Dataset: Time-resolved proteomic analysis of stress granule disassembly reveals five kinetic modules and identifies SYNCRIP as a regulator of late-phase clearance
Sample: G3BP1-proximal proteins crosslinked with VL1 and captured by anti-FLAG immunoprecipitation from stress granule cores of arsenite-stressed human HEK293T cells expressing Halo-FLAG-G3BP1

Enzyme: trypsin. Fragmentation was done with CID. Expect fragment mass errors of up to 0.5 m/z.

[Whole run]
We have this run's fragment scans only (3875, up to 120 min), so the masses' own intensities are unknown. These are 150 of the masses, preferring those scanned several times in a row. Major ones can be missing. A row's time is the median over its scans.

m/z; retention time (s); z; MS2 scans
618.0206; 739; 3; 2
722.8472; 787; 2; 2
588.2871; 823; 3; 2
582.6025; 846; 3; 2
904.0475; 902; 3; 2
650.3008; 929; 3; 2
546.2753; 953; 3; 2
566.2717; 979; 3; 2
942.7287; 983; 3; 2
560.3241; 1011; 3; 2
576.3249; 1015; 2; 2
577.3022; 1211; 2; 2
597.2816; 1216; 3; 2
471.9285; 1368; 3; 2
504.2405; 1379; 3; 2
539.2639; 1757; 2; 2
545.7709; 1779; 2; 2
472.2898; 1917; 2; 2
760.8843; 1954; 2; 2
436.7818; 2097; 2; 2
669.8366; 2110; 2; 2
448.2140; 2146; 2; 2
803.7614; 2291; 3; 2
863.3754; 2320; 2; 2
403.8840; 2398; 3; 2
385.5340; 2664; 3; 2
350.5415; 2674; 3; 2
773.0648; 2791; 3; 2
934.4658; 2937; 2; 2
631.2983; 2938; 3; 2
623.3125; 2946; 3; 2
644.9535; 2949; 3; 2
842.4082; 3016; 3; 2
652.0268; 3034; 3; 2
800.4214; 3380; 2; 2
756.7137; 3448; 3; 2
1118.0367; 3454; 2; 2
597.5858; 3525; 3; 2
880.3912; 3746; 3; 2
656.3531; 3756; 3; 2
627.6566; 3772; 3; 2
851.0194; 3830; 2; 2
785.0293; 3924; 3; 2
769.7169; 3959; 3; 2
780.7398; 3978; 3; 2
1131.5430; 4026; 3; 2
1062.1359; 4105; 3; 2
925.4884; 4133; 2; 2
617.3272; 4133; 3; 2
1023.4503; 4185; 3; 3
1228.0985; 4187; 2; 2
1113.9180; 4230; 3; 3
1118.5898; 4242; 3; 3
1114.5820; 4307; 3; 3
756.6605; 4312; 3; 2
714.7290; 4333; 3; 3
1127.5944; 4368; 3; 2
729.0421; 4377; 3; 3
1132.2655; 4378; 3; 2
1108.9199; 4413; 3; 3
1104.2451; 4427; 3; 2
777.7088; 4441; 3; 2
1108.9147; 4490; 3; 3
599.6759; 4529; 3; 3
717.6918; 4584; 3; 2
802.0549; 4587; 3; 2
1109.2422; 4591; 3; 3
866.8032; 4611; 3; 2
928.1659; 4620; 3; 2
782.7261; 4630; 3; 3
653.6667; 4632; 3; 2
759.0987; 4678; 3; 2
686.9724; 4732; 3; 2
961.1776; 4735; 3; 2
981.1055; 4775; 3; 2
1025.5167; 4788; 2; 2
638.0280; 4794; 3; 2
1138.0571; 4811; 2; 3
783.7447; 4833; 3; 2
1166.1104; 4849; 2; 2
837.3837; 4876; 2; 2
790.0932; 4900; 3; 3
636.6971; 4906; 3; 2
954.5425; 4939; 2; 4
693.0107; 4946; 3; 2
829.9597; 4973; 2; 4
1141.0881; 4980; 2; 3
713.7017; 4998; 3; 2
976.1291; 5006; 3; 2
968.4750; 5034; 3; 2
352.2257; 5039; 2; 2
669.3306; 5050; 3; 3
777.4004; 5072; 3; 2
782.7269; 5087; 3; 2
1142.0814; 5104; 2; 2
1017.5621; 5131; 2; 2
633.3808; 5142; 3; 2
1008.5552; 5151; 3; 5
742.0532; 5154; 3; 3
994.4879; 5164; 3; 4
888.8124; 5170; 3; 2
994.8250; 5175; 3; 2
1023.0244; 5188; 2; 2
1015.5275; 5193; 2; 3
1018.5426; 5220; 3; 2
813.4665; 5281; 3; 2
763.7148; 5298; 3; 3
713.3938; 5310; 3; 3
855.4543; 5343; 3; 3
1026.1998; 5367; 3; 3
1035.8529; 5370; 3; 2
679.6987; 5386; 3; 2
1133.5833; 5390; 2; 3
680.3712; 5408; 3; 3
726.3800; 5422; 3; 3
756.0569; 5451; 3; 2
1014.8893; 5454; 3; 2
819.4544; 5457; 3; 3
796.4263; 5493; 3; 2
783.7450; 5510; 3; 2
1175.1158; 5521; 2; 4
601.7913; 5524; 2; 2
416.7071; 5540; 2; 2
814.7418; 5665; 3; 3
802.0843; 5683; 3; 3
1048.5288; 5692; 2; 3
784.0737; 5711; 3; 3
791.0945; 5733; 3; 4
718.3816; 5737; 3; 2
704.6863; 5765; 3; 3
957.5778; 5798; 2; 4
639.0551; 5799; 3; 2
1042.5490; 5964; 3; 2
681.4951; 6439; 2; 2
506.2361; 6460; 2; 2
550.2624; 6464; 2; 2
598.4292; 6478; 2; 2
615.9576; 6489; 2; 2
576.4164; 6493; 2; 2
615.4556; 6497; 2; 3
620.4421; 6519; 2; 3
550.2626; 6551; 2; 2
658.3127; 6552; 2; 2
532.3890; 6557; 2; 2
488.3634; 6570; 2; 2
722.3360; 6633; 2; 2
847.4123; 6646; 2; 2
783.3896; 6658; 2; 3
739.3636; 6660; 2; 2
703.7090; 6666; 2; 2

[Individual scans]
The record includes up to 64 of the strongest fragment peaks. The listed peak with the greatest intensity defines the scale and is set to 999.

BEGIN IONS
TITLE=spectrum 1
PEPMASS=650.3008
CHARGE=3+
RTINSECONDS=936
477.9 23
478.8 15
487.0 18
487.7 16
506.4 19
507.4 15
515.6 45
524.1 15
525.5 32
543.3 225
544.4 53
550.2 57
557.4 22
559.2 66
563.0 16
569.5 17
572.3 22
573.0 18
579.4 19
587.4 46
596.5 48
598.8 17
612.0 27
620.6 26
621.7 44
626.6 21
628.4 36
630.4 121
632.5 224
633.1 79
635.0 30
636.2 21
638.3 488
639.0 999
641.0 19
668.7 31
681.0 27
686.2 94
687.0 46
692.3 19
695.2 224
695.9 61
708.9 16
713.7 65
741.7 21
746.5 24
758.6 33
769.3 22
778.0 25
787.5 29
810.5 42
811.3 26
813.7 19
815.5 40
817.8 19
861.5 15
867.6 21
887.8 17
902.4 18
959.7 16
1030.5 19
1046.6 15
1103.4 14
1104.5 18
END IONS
Potential peptides: {"QSLGHGQ[Deamidated]HGSGSGQSPSPSR": 0.50, "Q[Deamidated]SLGHGQHGSGSGQSPSPSR": 0.40}
The doubt is over which residue is modified.
From: Hornerin (HRNR, Q86YZ3), a common contaminant
Ion assignments (first sequence):
  543.3 y5
  695.2 b15-H2O++
  630.4 y6
  544.4 y5 isotope
  596.5 b13++
  815.5 y8
  758.6 y7
  867.6 y18++

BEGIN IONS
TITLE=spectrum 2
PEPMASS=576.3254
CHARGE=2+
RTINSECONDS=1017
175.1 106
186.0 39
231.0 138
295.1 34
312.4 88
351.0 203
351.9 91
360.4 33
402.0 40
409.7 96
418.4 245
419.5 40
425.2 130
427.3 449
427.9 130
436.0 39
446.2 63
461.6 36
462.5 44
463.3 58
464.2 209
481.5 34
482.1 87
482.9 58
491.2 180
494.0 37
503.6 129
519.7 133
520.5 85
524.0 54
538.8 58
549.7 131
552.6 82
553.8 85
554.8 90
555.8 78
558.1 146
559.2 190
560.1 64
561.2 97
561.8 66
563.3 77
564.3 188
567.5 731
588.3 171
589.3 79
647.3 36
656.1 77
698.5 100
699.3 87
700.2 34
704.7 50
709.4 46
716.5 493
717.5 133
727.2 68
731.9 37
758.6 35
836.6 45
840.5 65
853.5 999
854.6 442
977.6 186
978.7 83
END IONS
Potential peptides: {"LGKHQYLHR": 0.99}
From: ATP-dependent RNA helicase DHX30 (DHX30, Q7L2E3)
Ion assignments:
  853.5 y6
  567.5 parent-H2O++
  716.5 y5
  427.3 y6++
  854.6 y6 isotope
  564.3 b5
  977.6 b8
  491.2 y7++
  588.3 y4
  717.5 y5 isotope
  425.2 y3
  175.1 y1
  978.7 b8 isotope
  589.3 y4 isotope
  840.5 b7
  709.4 b6-H2O
  295.1 y2-NH3

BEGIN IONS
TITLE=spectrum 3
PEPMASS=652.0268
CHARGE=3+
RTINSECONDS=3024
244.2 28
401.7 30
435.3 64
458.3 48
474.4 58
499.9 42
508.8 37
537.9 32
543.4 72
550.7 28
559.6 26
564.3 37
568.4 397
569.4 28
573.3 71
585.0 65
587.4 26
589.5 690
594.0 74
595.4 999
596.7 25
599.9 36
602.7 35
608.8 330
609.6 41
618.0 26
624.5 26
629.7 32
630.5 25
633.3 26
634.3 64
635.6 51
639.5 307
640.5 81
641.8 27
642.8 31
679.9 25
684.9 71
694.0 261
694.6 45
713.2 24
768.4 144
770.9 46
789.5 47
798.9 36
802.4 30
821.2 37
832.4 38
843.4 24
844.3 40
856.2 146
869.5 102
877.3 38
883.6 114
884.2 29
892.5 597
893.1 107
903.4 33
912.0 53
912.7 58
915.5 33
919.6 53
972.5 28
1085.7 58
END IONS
Potential peptides: {"VAPEEHPVLLTEAPLNPK": 0.85, "VAPDEHPILLTEAPLNPK": 0.10}
The evidence is split between these peptides.
From: Actin, cytoplasmic 2 (ACTG1, P63261) (or a close relative)
Ion assignments (first sequence):
  595.4 y16+++
  892.5 y16++
  568.4 y5
  639.5 y6
  694.0 b13++
  856.2 b16++
  768.4 y7
  883.6 y16-H2O++
  869.5 y8
  640.5 y6 isotope
  594.0 b11++
  543.4 b10++
  1085.7 b10
  798.9 b15++
  972.5 b9
  569.4 y5 isotope
  244.2 y2

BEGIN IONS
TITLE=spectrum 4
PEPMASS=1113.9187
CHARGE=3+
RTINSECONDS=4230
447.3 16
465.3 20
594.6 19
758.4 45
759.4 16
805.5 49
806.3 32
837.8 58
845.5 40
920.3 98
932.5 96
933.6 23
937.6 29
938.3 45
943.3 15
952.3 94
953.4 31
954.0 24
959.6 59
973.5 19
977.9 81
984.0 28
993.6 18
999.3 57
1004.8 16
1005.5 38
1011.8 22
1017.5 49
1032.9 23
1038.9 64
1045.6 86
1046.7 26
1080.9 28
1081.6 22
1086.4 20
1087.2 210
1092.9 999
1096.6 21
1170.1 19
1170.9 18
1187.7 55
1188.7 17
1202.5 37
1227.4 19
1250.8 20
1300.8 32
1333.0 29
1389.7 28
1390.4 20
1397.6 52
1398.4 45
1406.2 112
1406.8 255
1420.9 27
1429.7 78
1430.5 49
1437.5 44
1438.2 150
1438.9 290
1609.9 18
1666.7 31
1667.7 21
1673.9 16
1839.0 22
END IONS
Potential peptides: {"IITHPNFNGNTLDNDIM[Oxidation]LIK[Methyl]LSSPATLNSR": 0.40}
From: Trypsin (P00761, Sus scrofa), a common contaminant, if the peptide is right
Ion assignments:
  1438.2 y26++
  932.5 y9
  952.3 y17++
  1045.6 y10
  837.8 y15++
  1187.7 y11
  805.5 b7-H2O
  758.4 y7
  845.5 y8
  1202.5 y22++
  1300.8 y12
  1666.7 b15
  937.6 b8
  1333.0 y24++
  1389.7 y25++
  1046.7 y10 isotope
  933.6 y9 isotope
  1667.7 b15 isotope
  465.3 b4
  1188.7 y11 isotope
  759.4 y7 isotope
  1673.9 y15

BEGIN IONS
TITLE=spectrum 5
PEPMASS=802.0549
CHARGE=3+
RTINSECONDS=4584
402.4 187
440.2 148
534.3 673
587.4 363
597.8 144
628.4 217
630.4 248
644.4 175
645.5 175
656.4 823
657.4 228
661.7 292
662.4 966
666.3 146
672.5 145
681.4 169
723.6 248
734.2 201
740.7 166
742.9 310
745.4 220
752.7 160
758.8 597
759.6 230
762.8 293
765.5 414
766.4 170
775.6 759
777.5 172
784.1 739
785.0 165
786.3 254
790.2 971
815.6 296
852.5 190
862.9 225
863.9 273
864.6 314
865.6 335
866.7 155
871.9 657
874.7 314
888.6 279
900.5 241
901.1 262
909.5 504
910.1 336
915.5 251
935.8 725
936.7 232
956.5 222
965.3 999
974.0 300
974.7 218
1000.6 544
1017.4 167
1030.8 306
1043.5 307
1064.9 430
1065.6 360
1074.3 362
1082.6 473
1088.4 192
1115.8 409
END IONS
Potential peptides: {"DAASLESQLQDTQELLQEETR": 0.99}
From: Myosin-10 (MYH10, P35580)
Ion assignments:
  662.4 y5
  775.6 y6
  534.3 y4
  871.9 b16++
  758.8 b14++
  1000.6 b18++
  909.5 y15++
  1115.8 b20++
  587.4 b6
  1074.3 y18++
  1043.5 b10
  1030.8 y17++
  974.0 y16++
  815.6 b15++
  888.6 y7
  915.5 b9
  630.4 b12++
  745.4 y12++
  644.4 y5-H2O
  681.4 y11++
  440.2 b5-H2O

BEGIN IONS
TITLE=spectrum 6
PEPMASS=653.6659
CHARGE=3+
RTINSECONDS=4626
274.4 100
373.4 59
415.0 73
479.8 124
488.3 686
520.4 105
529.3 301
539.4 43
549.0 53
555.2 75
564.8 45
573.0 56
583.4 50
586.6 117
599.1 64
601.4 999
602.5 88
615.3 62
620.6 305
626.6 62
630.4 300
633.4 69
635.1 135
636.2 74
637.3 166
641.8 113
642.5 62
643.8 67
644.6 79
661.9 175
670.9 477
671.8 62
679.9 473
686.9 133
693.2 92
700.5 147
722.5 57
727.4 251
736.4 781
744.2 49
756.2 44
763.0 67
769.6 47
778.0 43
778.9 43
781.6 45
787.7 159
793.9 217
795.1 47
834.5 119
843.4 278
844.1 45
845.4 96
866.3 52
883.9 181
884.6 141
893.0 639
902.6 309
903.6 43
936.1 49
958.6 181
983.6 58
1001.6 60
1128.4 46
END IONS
Potential peptides: {"GHYTEGAELVDSVLDVVR": 0.99}
From: Tubulin beta chain (TUBB, P07437) (or a close relative)
Ion assignments:
  601.4 y5
  736.4 b14++
  488.3 y4
  893.0 b17++
  670.9 b13-H2O++
  679.9 b13++
  902.6 y8
  529.3 b10++
  630.4 b12++
  843.4 b16++
  727.4 b14-H2O++
  793.9 b15++
  883.9 b17-H2O++
  958.6 b9
  787.7 y7
  700.5 y6
  884.6 y8-H2O
  635.1 y17+++
  686.9 y13++
  479.8 b9++
  834.5 b16-H2O++
  520.4 b10-H2O++
  274.4 y2
  845.4 b8
  602.5 y5 isotope
  1001.6 y9
  373.4 y3
  983.6 y9-H2O
  583.4 y5-H2O
  769.6 y7-H2O
  903.6 y8 isotope

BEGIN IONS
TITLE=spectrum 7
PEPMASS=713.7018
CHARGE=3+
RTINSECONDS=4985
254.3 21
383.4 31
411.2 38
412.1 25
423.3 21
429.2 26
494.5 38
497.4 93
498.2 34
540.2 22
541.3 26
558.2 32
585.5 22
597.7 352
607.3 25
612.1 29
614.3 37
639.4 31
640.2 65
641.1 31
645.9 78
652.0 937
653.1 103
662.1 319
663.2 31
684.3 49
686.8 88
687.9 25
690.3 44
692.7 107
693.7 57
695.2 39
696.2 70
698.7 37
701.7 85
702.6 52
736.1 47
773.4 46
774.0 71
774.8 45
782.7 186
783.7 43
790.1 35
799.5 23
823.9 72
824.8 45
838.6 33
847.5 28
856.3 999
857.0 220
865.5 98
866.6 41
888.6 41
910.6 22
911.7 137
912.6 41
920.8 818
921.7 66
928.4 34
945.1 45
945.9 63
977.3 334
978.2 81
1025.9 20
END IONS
Potential peptides: {"ADLEM[Oxidation]QIESLKEELAYLK": 0.99}
From: Keratin, type I cytoskeletal 14 (KRT14, P02533) (or a close relative), a common contaminant
Ion assignments:
  856.3 y14++
  652.0 y16+++
  920.8 y15++
  597.7 y10++
  977.3 y16++
  662.1 y11++
  782.7 y13++
  911.7 y15-H2O++
  865.5 y7
  497.4 y8++
  866.6 y7 isotope
  411.2 b4-H2O
  928.4 b8-H2O
  558.2 b5-H2O
  429.2 b4
  607.3 y5
  423.3 y3

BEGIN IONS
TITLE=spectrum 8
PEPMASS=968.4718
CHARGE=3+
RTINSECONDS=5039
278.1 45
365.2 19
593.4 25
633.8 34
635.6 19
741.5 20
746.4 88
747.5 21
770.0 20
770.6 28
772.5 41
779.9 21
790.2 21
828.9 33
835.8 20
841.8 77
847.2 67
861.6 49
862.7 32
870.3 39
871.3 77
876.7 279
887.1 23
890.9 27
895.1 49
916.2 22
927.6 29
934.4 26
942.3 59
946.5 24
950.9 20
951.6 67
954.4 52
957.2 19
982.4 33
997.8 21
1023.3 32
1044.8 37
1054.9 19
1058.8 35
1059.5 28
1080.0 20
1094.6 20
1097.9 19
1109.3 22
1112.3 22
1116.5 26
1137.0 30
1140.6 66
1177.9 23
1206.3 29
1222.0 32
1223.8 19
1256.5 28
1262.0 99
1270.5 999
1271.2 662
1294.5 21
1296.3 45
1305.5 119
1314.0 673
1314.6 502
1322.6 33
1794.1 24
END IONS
Potential peptides: {"NYSPYYNTIDDLKDQIVDLTVGN[Deamidated]NK": 0.50, "NYSPYYNTIDDLKDQIVDLTVGNN[Deamidated]K": 0.40}
The doubt is over which residue is modified.
From: Keratin, type I cytoskeletal 9 (KRT9, P35527) (or a close relative), a common contaminant
Ion assignments (first sequence):
  1270.5 y22++
  1314.0 y23++
  1262.0 y22-NH3++
  746.4 y7
  861.6 y8
  278.1 b2
  1058.8 y19++
  1222.0 y21++
  862.7 y8 isotope
  1116.5 b9
  916.2 b15++
  747.5 y7 isotope
  365.2 b3

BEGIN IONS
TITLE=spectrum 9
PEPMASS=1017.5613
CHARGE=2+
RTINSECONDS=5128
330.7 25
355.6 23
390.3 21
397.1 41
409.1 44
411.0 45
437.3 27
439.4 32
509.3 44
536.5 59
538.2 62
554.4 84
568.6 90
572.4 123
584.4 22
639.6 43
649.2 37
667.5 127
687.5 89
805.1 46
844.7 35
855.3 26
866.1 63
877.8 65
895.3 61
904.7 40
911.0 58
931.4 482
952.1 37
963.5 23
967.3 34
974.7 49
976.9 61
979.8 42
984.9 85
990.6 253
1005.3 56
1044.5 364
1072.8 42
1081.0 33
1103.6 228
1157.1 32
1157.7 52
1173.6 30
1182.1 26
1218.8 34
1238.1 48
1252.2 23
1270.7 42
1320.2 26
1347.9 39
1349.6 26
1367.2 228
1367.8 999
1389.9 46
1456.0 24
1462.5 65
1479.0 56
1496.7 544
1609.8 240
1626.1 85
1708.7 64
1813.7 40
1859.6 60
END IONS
Potential peptides: {"ILVVIEPLLIDEDYYAR": 0.99}
From: Splicing factor 3B subunit 1 (SF3B1, O75533)
Ion assignments:
  1367.8 y11
  1496.7 y12
  931.4 y7
  1044.5 y8
  990.6 b9
  1609.8 y13
  1103.6 b10
  667.5 b6
  572.4 y4
  687.5 y5
  1626.1 b14
  554.4 y4-H2O
  877.8 b8
  1708.7 y14
  538.2 b5
  1157.7 y9
  409.1 y3
  639.6 a6
  1270.7 y10
  904.7 y15++
  1347.9 b12
  1218.8 b11
  1349.6 y11-H2O

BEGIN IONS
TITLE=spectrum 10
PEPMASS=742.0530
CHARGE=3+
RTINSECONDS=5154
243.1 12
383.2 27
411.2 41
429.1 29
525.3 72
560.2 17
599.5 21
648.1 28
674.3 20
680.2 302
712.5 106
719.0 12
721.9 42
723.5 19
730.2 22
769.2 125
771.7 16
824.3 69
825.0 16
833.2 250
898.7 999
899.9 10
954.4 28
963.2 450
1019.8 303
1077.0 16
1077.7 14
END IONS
Potential peptides: {"ADLEMQIESLTEELAYLKK": 0.90}
From: Keratin, type I cytoskeletal 10 (KRT10, P13645) (or a close relative), a common contaminant
Ion assignments:
  898.7 y15++
  963.2 y16++
  1019.8 y17++
  680.2 y17+++
  833.2 y14++
  769.2 y13++
  712.5 y12++
  411.2 b4-H2O
  429.1 b4
  648.1 y11++
  599.5 y15+++
  560.2 b5

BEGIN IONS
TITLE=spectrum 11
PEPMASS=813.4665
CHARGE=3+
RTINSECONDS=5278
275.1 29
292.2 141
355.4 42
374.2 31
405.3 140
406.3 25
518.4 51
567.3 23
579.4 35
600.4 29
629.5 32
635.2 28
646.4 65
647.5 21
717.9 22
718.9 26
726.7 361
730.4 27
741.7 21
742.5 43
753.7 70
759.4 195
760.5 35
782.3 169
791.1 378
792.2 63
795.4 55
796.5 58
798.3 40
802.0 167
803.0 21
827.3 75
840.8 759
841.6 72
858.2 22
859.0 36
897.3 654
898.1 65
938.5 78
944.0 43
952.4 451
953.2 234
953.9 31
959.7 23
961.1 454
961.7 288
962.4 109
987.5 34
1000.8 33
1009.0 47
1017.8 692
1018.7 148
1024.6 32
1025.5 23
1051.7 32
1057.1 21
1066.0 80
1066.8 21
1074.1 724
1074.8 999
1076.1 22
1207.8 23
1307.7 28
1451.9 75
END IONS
Potential peptides: {"YQLLQLVEPFGVISNHLILNK": 0.99}
From: Matrin-3 (MATR3, P43243)
Ion assignments:
  840.8 y15++
  1074.1 y19++
  1017.8 y18++
  897.3 y16++
  961.1 y17++
  791.1 y14++
  726.7 y13++
  759.4 b6 or y20+++
  782.3 y14-H2O++
  292.2 b2
  405.3 b3
  938.5 y8
  1451.9 y13
  646.4 b5
  518.4 b4
  987.5 b8
  1051.7 y9
  374.2 y3
  275.1 b2-NH3
  600.4 y5
  406.3 b3 isotope
  1207.8 y11
  647.5 b5 isotope

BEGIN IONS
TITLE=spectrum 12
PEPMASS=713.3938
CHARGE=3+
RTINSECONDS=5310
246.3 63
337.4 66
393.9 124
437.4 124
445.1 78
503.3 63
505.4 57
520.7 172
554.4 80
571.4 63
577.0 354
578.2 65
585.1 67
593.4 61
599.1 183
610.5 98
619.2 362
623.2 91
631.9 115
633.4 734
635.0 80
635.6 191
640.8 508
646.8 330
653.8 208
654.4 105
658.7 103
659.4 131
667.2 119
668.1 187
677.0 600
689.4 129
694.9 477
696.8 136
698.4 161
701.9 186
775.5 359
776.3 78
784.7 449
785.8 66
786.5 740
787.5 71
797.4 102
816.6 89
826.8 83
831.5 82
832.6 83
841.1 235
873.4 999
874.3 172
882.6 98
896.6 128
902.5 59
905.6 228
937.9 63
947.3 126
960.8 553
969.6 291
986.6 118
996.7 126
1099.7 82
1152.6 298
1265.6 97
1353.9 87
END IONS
Potential peptides: {"SLQELFLAHILSPWGAEVK": 0.99}
From: Poly [ADP-ribose] polymerase 1 (PARP1, P09874)
Ion assignments:
  873.4 y8
  786.5 y7
  633.4 b11++
  677.0 b12++
  784.7 y14++
  619.2 y11++
  775.5 y14-H2O++
  577.0 b10++
  646.8 y17+++
  1152.6 b10
  969.6 y17++
  841.1 y15++
  905.6 y16++
  668.1 b12-H2O++
  701.9 y13-H2O++
  520.7 b9++
  874.3 y8 isotope
  689.4 y6
  896.6 y16-H2O++
  947.3 b17++
  996.7 b18++
  393.9 y7++
  437.4 y8++
  986.6 y9
  654.4 y12++
  882.6 b16++
  1265.6 b11
  1099.7 y10
  831.5 b7
  554.4 b5-NH3
  787.5 y7 isotope
  937.9 b17-H2O++
  503.3 y5
  246.3 y2
  571.4 b5
  902.5 b8

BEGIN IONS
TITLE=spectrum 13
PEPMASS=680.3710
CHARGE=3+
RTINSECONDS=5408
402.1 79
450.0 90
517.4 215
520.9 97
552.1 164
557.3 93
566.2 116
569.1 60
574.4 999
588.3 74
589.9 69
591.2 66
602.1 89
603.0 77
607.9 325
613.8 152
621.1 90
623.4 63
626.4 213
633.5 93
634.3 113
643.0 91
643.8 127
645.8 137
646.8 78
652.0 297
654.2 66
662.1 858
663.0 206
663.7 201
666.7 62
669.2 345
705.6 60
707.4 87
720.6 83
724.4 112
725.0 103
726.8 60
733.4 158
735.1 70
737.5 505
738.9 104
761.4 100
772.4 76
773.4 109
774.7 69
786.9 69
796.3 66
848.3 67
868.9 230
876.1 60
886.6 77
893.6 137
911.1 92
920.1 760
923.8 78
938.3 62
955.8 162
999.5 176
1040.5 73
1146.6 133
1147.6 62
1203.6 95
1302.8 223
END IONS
Potential peptides: {"VTPQSLFILFGVYGDVQR": 0.99}
From: Polypyrimidine tract-binding protein 1 (PTBP1, P26599)
Ion assignments:
  574.4 y5
  920.1 y16++
  737.5 y6
  652.0 b12++
  868.9 b16++
  1302.8 b12
  517.4 y4
  626.4 b6
  999.5 b9
  733.4 b13++
  893.6 y8
  1146.6 b10
  634.3 y11++
  773.4 b7
  520.9 y9++
  1203.6 b11
  557.3 y5-NH3
  911.1 y16-H2O++
  643.0 b12-H2O++
  707.4 y12++
  886.6 b8
  1040.5 y9
  1147.6 b10 isotope

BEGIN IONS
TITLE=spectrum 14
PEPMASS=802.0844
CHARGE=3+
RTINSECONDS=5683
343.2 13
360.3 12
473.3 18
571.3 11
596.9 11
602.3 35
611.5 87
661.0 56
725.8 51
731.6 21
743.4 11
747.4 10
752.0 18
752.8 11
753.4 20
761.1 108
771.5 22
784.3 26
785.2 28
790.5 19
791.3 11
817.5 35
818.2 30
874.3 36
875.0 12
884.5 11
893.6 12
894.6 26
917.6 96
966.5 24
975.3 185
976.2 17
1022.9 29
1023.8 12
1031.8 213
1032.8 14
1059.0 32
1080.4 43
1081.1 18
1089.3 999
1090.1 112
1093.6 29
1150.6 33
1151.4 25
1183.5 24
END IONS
Potential peptides: {"NLDLDSIIAEVKAQYEEIANR": 0.99}
From: Keratin, type II cytoskeletal 5 (KRT5, P13647) (or a close relative), a common contaminant
Ion assignments:
  1089.3 y19++
  1031.8 y18++
  975.3 y17++
  761.1 y13++
  917.6 y16++
  611.5 y10++
  661.0 y11++
  725.8 y12++
  874.3 y15++
  602.3 y5
  817.5 y14++
  1059.0 b19++
  1093.6 y9
  894.6 y7
  1183.5 b11
  771.5 b7
  731.6 y6

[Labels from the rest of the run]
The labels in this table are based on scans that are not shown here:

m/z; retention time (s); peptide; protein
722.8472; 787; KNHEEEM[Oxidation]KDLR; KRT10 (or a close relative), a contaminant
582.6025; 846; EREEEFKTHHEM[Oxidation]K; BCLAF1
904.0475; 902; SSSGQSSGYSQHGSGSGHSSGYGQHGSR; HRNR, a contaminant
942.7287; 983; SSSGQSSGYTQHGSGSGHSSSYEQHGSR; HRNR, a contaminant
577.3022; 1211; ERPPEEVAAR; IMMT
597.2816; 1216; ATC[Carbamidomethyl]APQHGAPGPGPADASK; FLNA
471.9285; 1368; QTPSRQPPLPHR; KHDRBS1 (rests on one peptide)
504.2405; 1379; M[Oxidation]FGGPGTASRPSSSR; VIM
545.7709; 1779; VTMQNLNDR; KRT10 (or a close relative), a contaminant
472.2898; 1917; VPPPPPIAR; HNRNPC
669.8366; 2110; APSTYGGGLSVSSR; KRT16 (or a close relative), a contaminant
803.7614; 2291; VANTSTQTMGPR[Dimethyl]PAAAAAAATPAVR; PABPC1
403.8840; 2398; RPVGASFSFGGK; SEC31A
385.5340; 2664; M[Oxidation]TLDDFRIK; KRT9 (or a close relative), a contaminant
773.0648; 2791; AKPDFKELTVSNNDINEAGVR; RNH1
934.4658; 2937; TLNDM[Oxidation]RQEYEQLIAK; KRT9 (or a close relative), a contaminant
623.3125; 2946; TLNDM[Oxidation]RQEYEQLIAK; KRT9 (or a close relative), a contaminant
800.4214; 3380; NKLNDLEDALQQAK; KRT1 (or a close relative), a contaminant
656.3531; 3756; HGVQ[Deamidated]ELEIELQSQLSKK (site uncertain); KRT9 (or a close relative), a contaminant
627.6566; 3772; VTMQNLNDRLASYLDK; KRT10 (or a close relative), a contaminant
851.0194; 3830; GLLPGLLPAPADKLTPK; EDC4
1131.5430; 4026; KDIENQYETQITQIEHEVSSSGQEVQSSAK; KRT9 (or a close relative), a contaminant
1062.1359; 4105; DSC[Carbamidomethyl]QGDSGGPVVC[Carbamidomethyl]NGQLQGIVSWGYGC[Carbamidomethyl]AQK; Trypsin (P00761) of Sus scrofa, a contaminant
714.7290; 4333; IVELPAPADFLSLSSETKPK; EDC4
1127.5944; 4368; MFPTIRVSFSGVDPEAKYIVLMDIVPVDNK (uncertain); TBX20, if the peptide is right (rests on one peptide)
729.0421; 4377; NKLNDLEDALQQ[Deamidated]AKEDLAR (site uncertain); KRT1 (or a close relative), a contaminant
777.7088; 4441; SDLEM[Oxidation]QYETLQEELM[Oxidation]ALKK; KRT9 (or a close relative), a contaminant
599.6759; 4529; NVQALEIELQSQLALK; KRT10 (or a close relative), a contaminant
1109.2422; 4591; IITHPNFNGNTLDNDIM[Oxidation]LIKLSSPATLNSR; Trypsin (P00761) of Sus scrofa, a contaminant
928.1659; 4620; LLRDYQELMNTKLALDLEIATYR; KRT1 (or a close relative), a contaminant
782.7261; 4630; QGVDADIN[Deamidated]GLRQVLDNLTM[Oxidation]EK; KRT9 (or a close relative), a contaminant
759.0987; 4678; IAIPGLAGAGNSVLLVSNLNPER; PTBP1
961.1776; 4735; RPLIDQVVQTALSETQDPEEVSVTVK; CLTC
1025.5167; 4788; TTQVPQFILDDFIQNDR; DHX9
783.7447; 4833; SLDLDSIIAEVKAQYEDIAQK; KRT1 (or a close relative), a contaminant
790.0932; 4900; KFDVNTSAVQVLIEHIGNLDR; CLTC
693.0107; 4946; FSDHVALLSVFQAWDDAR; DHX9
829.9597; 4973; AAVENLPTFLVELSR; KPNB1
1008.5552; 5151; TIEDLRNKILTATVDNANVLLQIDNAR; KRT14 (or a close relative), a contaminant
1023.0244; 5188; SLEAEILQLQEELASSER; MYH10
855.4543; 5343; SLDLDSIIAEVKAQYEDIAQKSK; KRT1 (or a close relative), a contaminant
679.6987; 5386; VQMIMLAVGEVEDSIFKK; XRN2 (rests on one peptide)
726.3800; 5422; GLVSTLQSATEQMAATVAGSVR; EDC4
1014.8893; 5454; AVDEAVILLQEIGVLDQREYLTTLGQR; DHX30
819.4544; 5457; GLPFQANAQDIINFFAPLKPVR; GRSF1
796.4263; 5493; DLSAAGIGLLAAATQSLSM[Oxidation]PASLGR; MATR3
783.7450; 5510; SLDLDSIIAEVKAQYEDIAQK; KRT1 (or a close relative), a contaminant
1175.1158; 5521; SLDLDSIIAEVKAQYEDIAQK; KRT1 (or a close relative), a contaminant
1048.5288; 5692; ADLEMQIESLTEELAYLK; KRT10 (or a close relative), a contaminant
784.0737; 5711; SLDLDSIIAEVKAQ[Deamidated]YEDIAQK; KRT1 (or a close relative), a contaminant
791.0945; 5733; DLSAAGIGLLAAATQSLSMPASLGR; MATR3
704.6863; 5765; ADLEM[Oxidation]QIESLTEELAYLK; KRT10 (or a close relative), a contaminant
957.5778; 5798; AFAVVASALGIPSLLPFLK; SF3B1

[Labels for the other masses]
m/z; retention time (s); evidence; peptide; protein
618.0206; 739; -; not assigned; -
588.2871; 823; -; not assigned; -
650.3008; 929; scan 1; QSLGHGQ[Deamidated]HGSGSGQSPSPSR (site uncertain); HRNR, a contaminant
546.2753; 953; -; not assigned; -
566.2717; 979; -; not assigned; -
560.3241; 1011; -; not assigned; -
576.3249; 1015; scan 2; LGKHQYLHR; DHX30
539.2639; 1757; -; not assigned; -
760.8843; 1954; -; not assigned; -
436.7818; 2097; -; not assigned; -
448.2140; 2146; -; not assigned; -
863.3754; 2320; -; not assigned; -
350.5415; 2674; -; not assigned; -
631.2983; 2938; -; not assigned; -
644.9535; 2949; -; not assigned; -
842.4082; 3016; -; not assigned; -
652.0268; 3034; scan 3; VAPEEHPVLLTEAPLNPK; ACTG1 (or a close relative)
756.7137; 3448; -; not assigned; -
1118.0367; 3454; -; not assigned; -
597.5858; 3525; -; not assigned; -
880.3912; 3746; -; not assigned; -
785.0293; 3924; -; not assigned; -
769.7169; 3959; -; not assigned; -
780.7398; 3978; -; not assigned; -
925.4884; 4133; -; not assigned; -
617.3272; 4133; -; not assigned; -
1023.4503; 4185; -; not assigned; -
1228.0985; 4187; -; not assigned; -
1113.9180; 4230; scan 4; IITHPNFNGNTLDNDIM[Oxidation]LIK[Methyl]LSSPATLNSR (only a guess); Trypsin (P00761) of Sus scrofa, a contaminant, if the peptide is right
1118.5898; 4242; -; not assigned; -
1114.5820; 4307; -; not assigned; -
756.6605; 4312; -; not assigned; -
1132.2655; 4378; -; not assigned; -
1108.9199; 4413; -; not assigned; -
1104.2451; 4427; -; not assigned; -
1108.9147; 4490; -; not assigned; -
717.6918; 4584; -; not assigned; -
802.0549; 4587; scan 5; DAASLESQLQDTQELLQEETR; MYH10
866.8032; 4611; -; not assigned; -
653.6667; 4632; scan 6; GHYTEGAELVDSVLDVVR; TUBB (or a close relative)
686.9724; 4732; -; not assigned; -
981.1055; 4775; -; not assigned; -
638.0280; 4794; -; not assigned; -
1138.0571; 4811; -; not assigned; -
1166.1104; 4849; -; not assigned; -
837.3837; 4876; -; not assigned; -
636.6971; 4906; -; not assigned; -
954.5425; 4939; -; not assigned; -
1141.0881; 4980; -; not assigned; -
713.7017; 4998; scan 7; ADLEM[Oxidation]QIESLKEELAYLK; KRT14 (or a close relative), a contaminant
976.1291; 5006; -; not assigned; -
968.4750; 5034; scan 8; NYSPYYNTIDDLKDQIVDLTVGN[Deamidated]NK (site uncertain); KRT9 (or a close relative), a contaminant
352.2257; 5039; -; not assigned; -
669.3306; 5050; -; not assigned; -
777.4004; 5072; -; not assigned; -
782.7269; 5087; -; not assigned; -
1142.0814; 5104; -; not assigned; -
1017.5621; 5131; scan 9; ILVVIEPLLIDEDYYAR; SF3B1
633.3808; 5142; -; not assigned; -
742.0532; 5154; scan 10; ADLEMQIESLTEELAYLKK; KRT10 (or a close relative), a contaminant
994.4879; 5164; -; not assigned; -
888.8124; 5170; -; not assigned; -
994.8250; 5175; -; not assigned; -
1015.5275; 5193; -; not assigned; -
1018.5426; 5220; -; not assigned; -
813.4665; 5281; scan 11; YQLLQLVEPFGVISNHLILNK; MATR3
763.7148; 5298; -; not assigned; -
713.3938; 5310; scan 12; SLQELFLAHILSPWGAEVK; PARP1
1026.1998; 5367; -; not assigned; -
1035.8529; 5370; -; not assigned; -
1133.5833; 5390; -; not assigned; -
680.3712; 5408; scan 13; VTPQSLFILFGVYGDVQR; PTBP1
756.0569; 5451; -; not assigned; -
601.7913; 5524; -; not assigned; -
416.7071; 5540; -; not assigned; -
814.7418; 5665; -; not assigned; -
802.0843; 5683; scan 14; NLDLDSIIAEVKAQYEEIANR; KRT5 (or a close relative), a contaminant
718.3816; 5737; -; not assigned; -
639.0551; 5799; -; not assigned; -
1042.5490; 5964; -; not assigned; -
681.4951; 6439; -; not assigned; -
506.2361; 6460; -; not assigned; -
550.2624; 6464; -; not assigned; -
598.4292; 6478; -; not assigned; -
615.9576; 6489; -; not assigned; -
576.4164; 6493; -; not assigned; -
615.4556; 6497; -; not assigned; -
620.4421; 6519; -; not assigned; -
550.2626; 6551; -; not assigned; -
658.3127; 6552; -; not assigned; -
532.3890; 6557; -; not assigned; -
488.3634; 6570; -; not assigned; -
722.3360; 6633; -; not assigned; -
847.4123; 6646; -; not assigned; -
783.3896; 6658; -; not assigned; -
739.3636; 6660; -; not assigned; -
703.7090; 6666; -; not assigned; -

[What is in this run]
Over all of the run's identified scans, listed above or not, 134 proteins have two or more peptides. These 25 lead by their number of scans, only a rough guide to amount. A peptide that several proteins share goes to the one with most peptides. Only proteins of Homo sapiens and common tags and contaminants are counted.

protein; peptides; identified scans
Keratin, type II cytoskeletal 1 (KRT1, P04264), a common contaminant; 60; 130
Keratin, type I cytoskeletal 10 (KRT10, P13645), a common contaminant; 51; 105
Keratin, type I cytoskeletal 9 (KRT9, P35527), a common contaminant; 36; 77
Keratin, type II cytoskeletal 2 epidermal (KRT2, P35908), a common contaminant; 45; 70
Clathrin heavy chain 1 (CLTC, Q00610); 45; 58
Myosin-9 (MYH9, P35579); 43; 51
Trypsin (P00761, Sus scrofa), a common contaminant; 15; 50
ATP-dependent RNA helicase DHX30 (DHX30, Q7L2E3); 37; 47
Myosin-10 (MYH10, P35580); 32; 39
Ras GTPase-activating protein-binding protein 1 (G3BP1, Q13283); 23; 39
Keratin, type I cytoskeletal 14 (KRT14, P02533), a common contaminant; 23; 39
Matrin-3 (MATR3, P43243); 24; 37
Poly [ADP-ribose] polymerase 1 (PARP1, P09874); 29; 36
Keratin, type II cytoskeletal 5 (KRT5, P13647), a common contaminant; 19; 28
Splicing factor, proline- and glutamine-rich (SFPQ, P23246); 19; 25
Enhancer of mRNA-decapping protein 4 (EDC4, Q6P2E9); 15; 24
ATP-dependent RNA helicase A (DHX9, Q08211); 19; 23
Hornerin (HRNR, Q86YZ3), a common contaminant; 14; 23
Keratin, type II cytoskeletal 6A (KRT6A, P02538), a common contaminant; 18; 22
Vimentin (VIM, P08670); 17; 22
Filamin-A (FLNA, P21333); 20; 21
Ribonuclease inhibitor (RNH1, P13489); 15; 19
Polyadenylate-binding protein 1 (PABPC1, P11940); 14; 18
Spectrin alpha chain, non-erythrocytic 1 (SPTAN1, Q13813); 16; 17
MICOS complex subunit MIC60 (IMMT, Q16891); 15; 17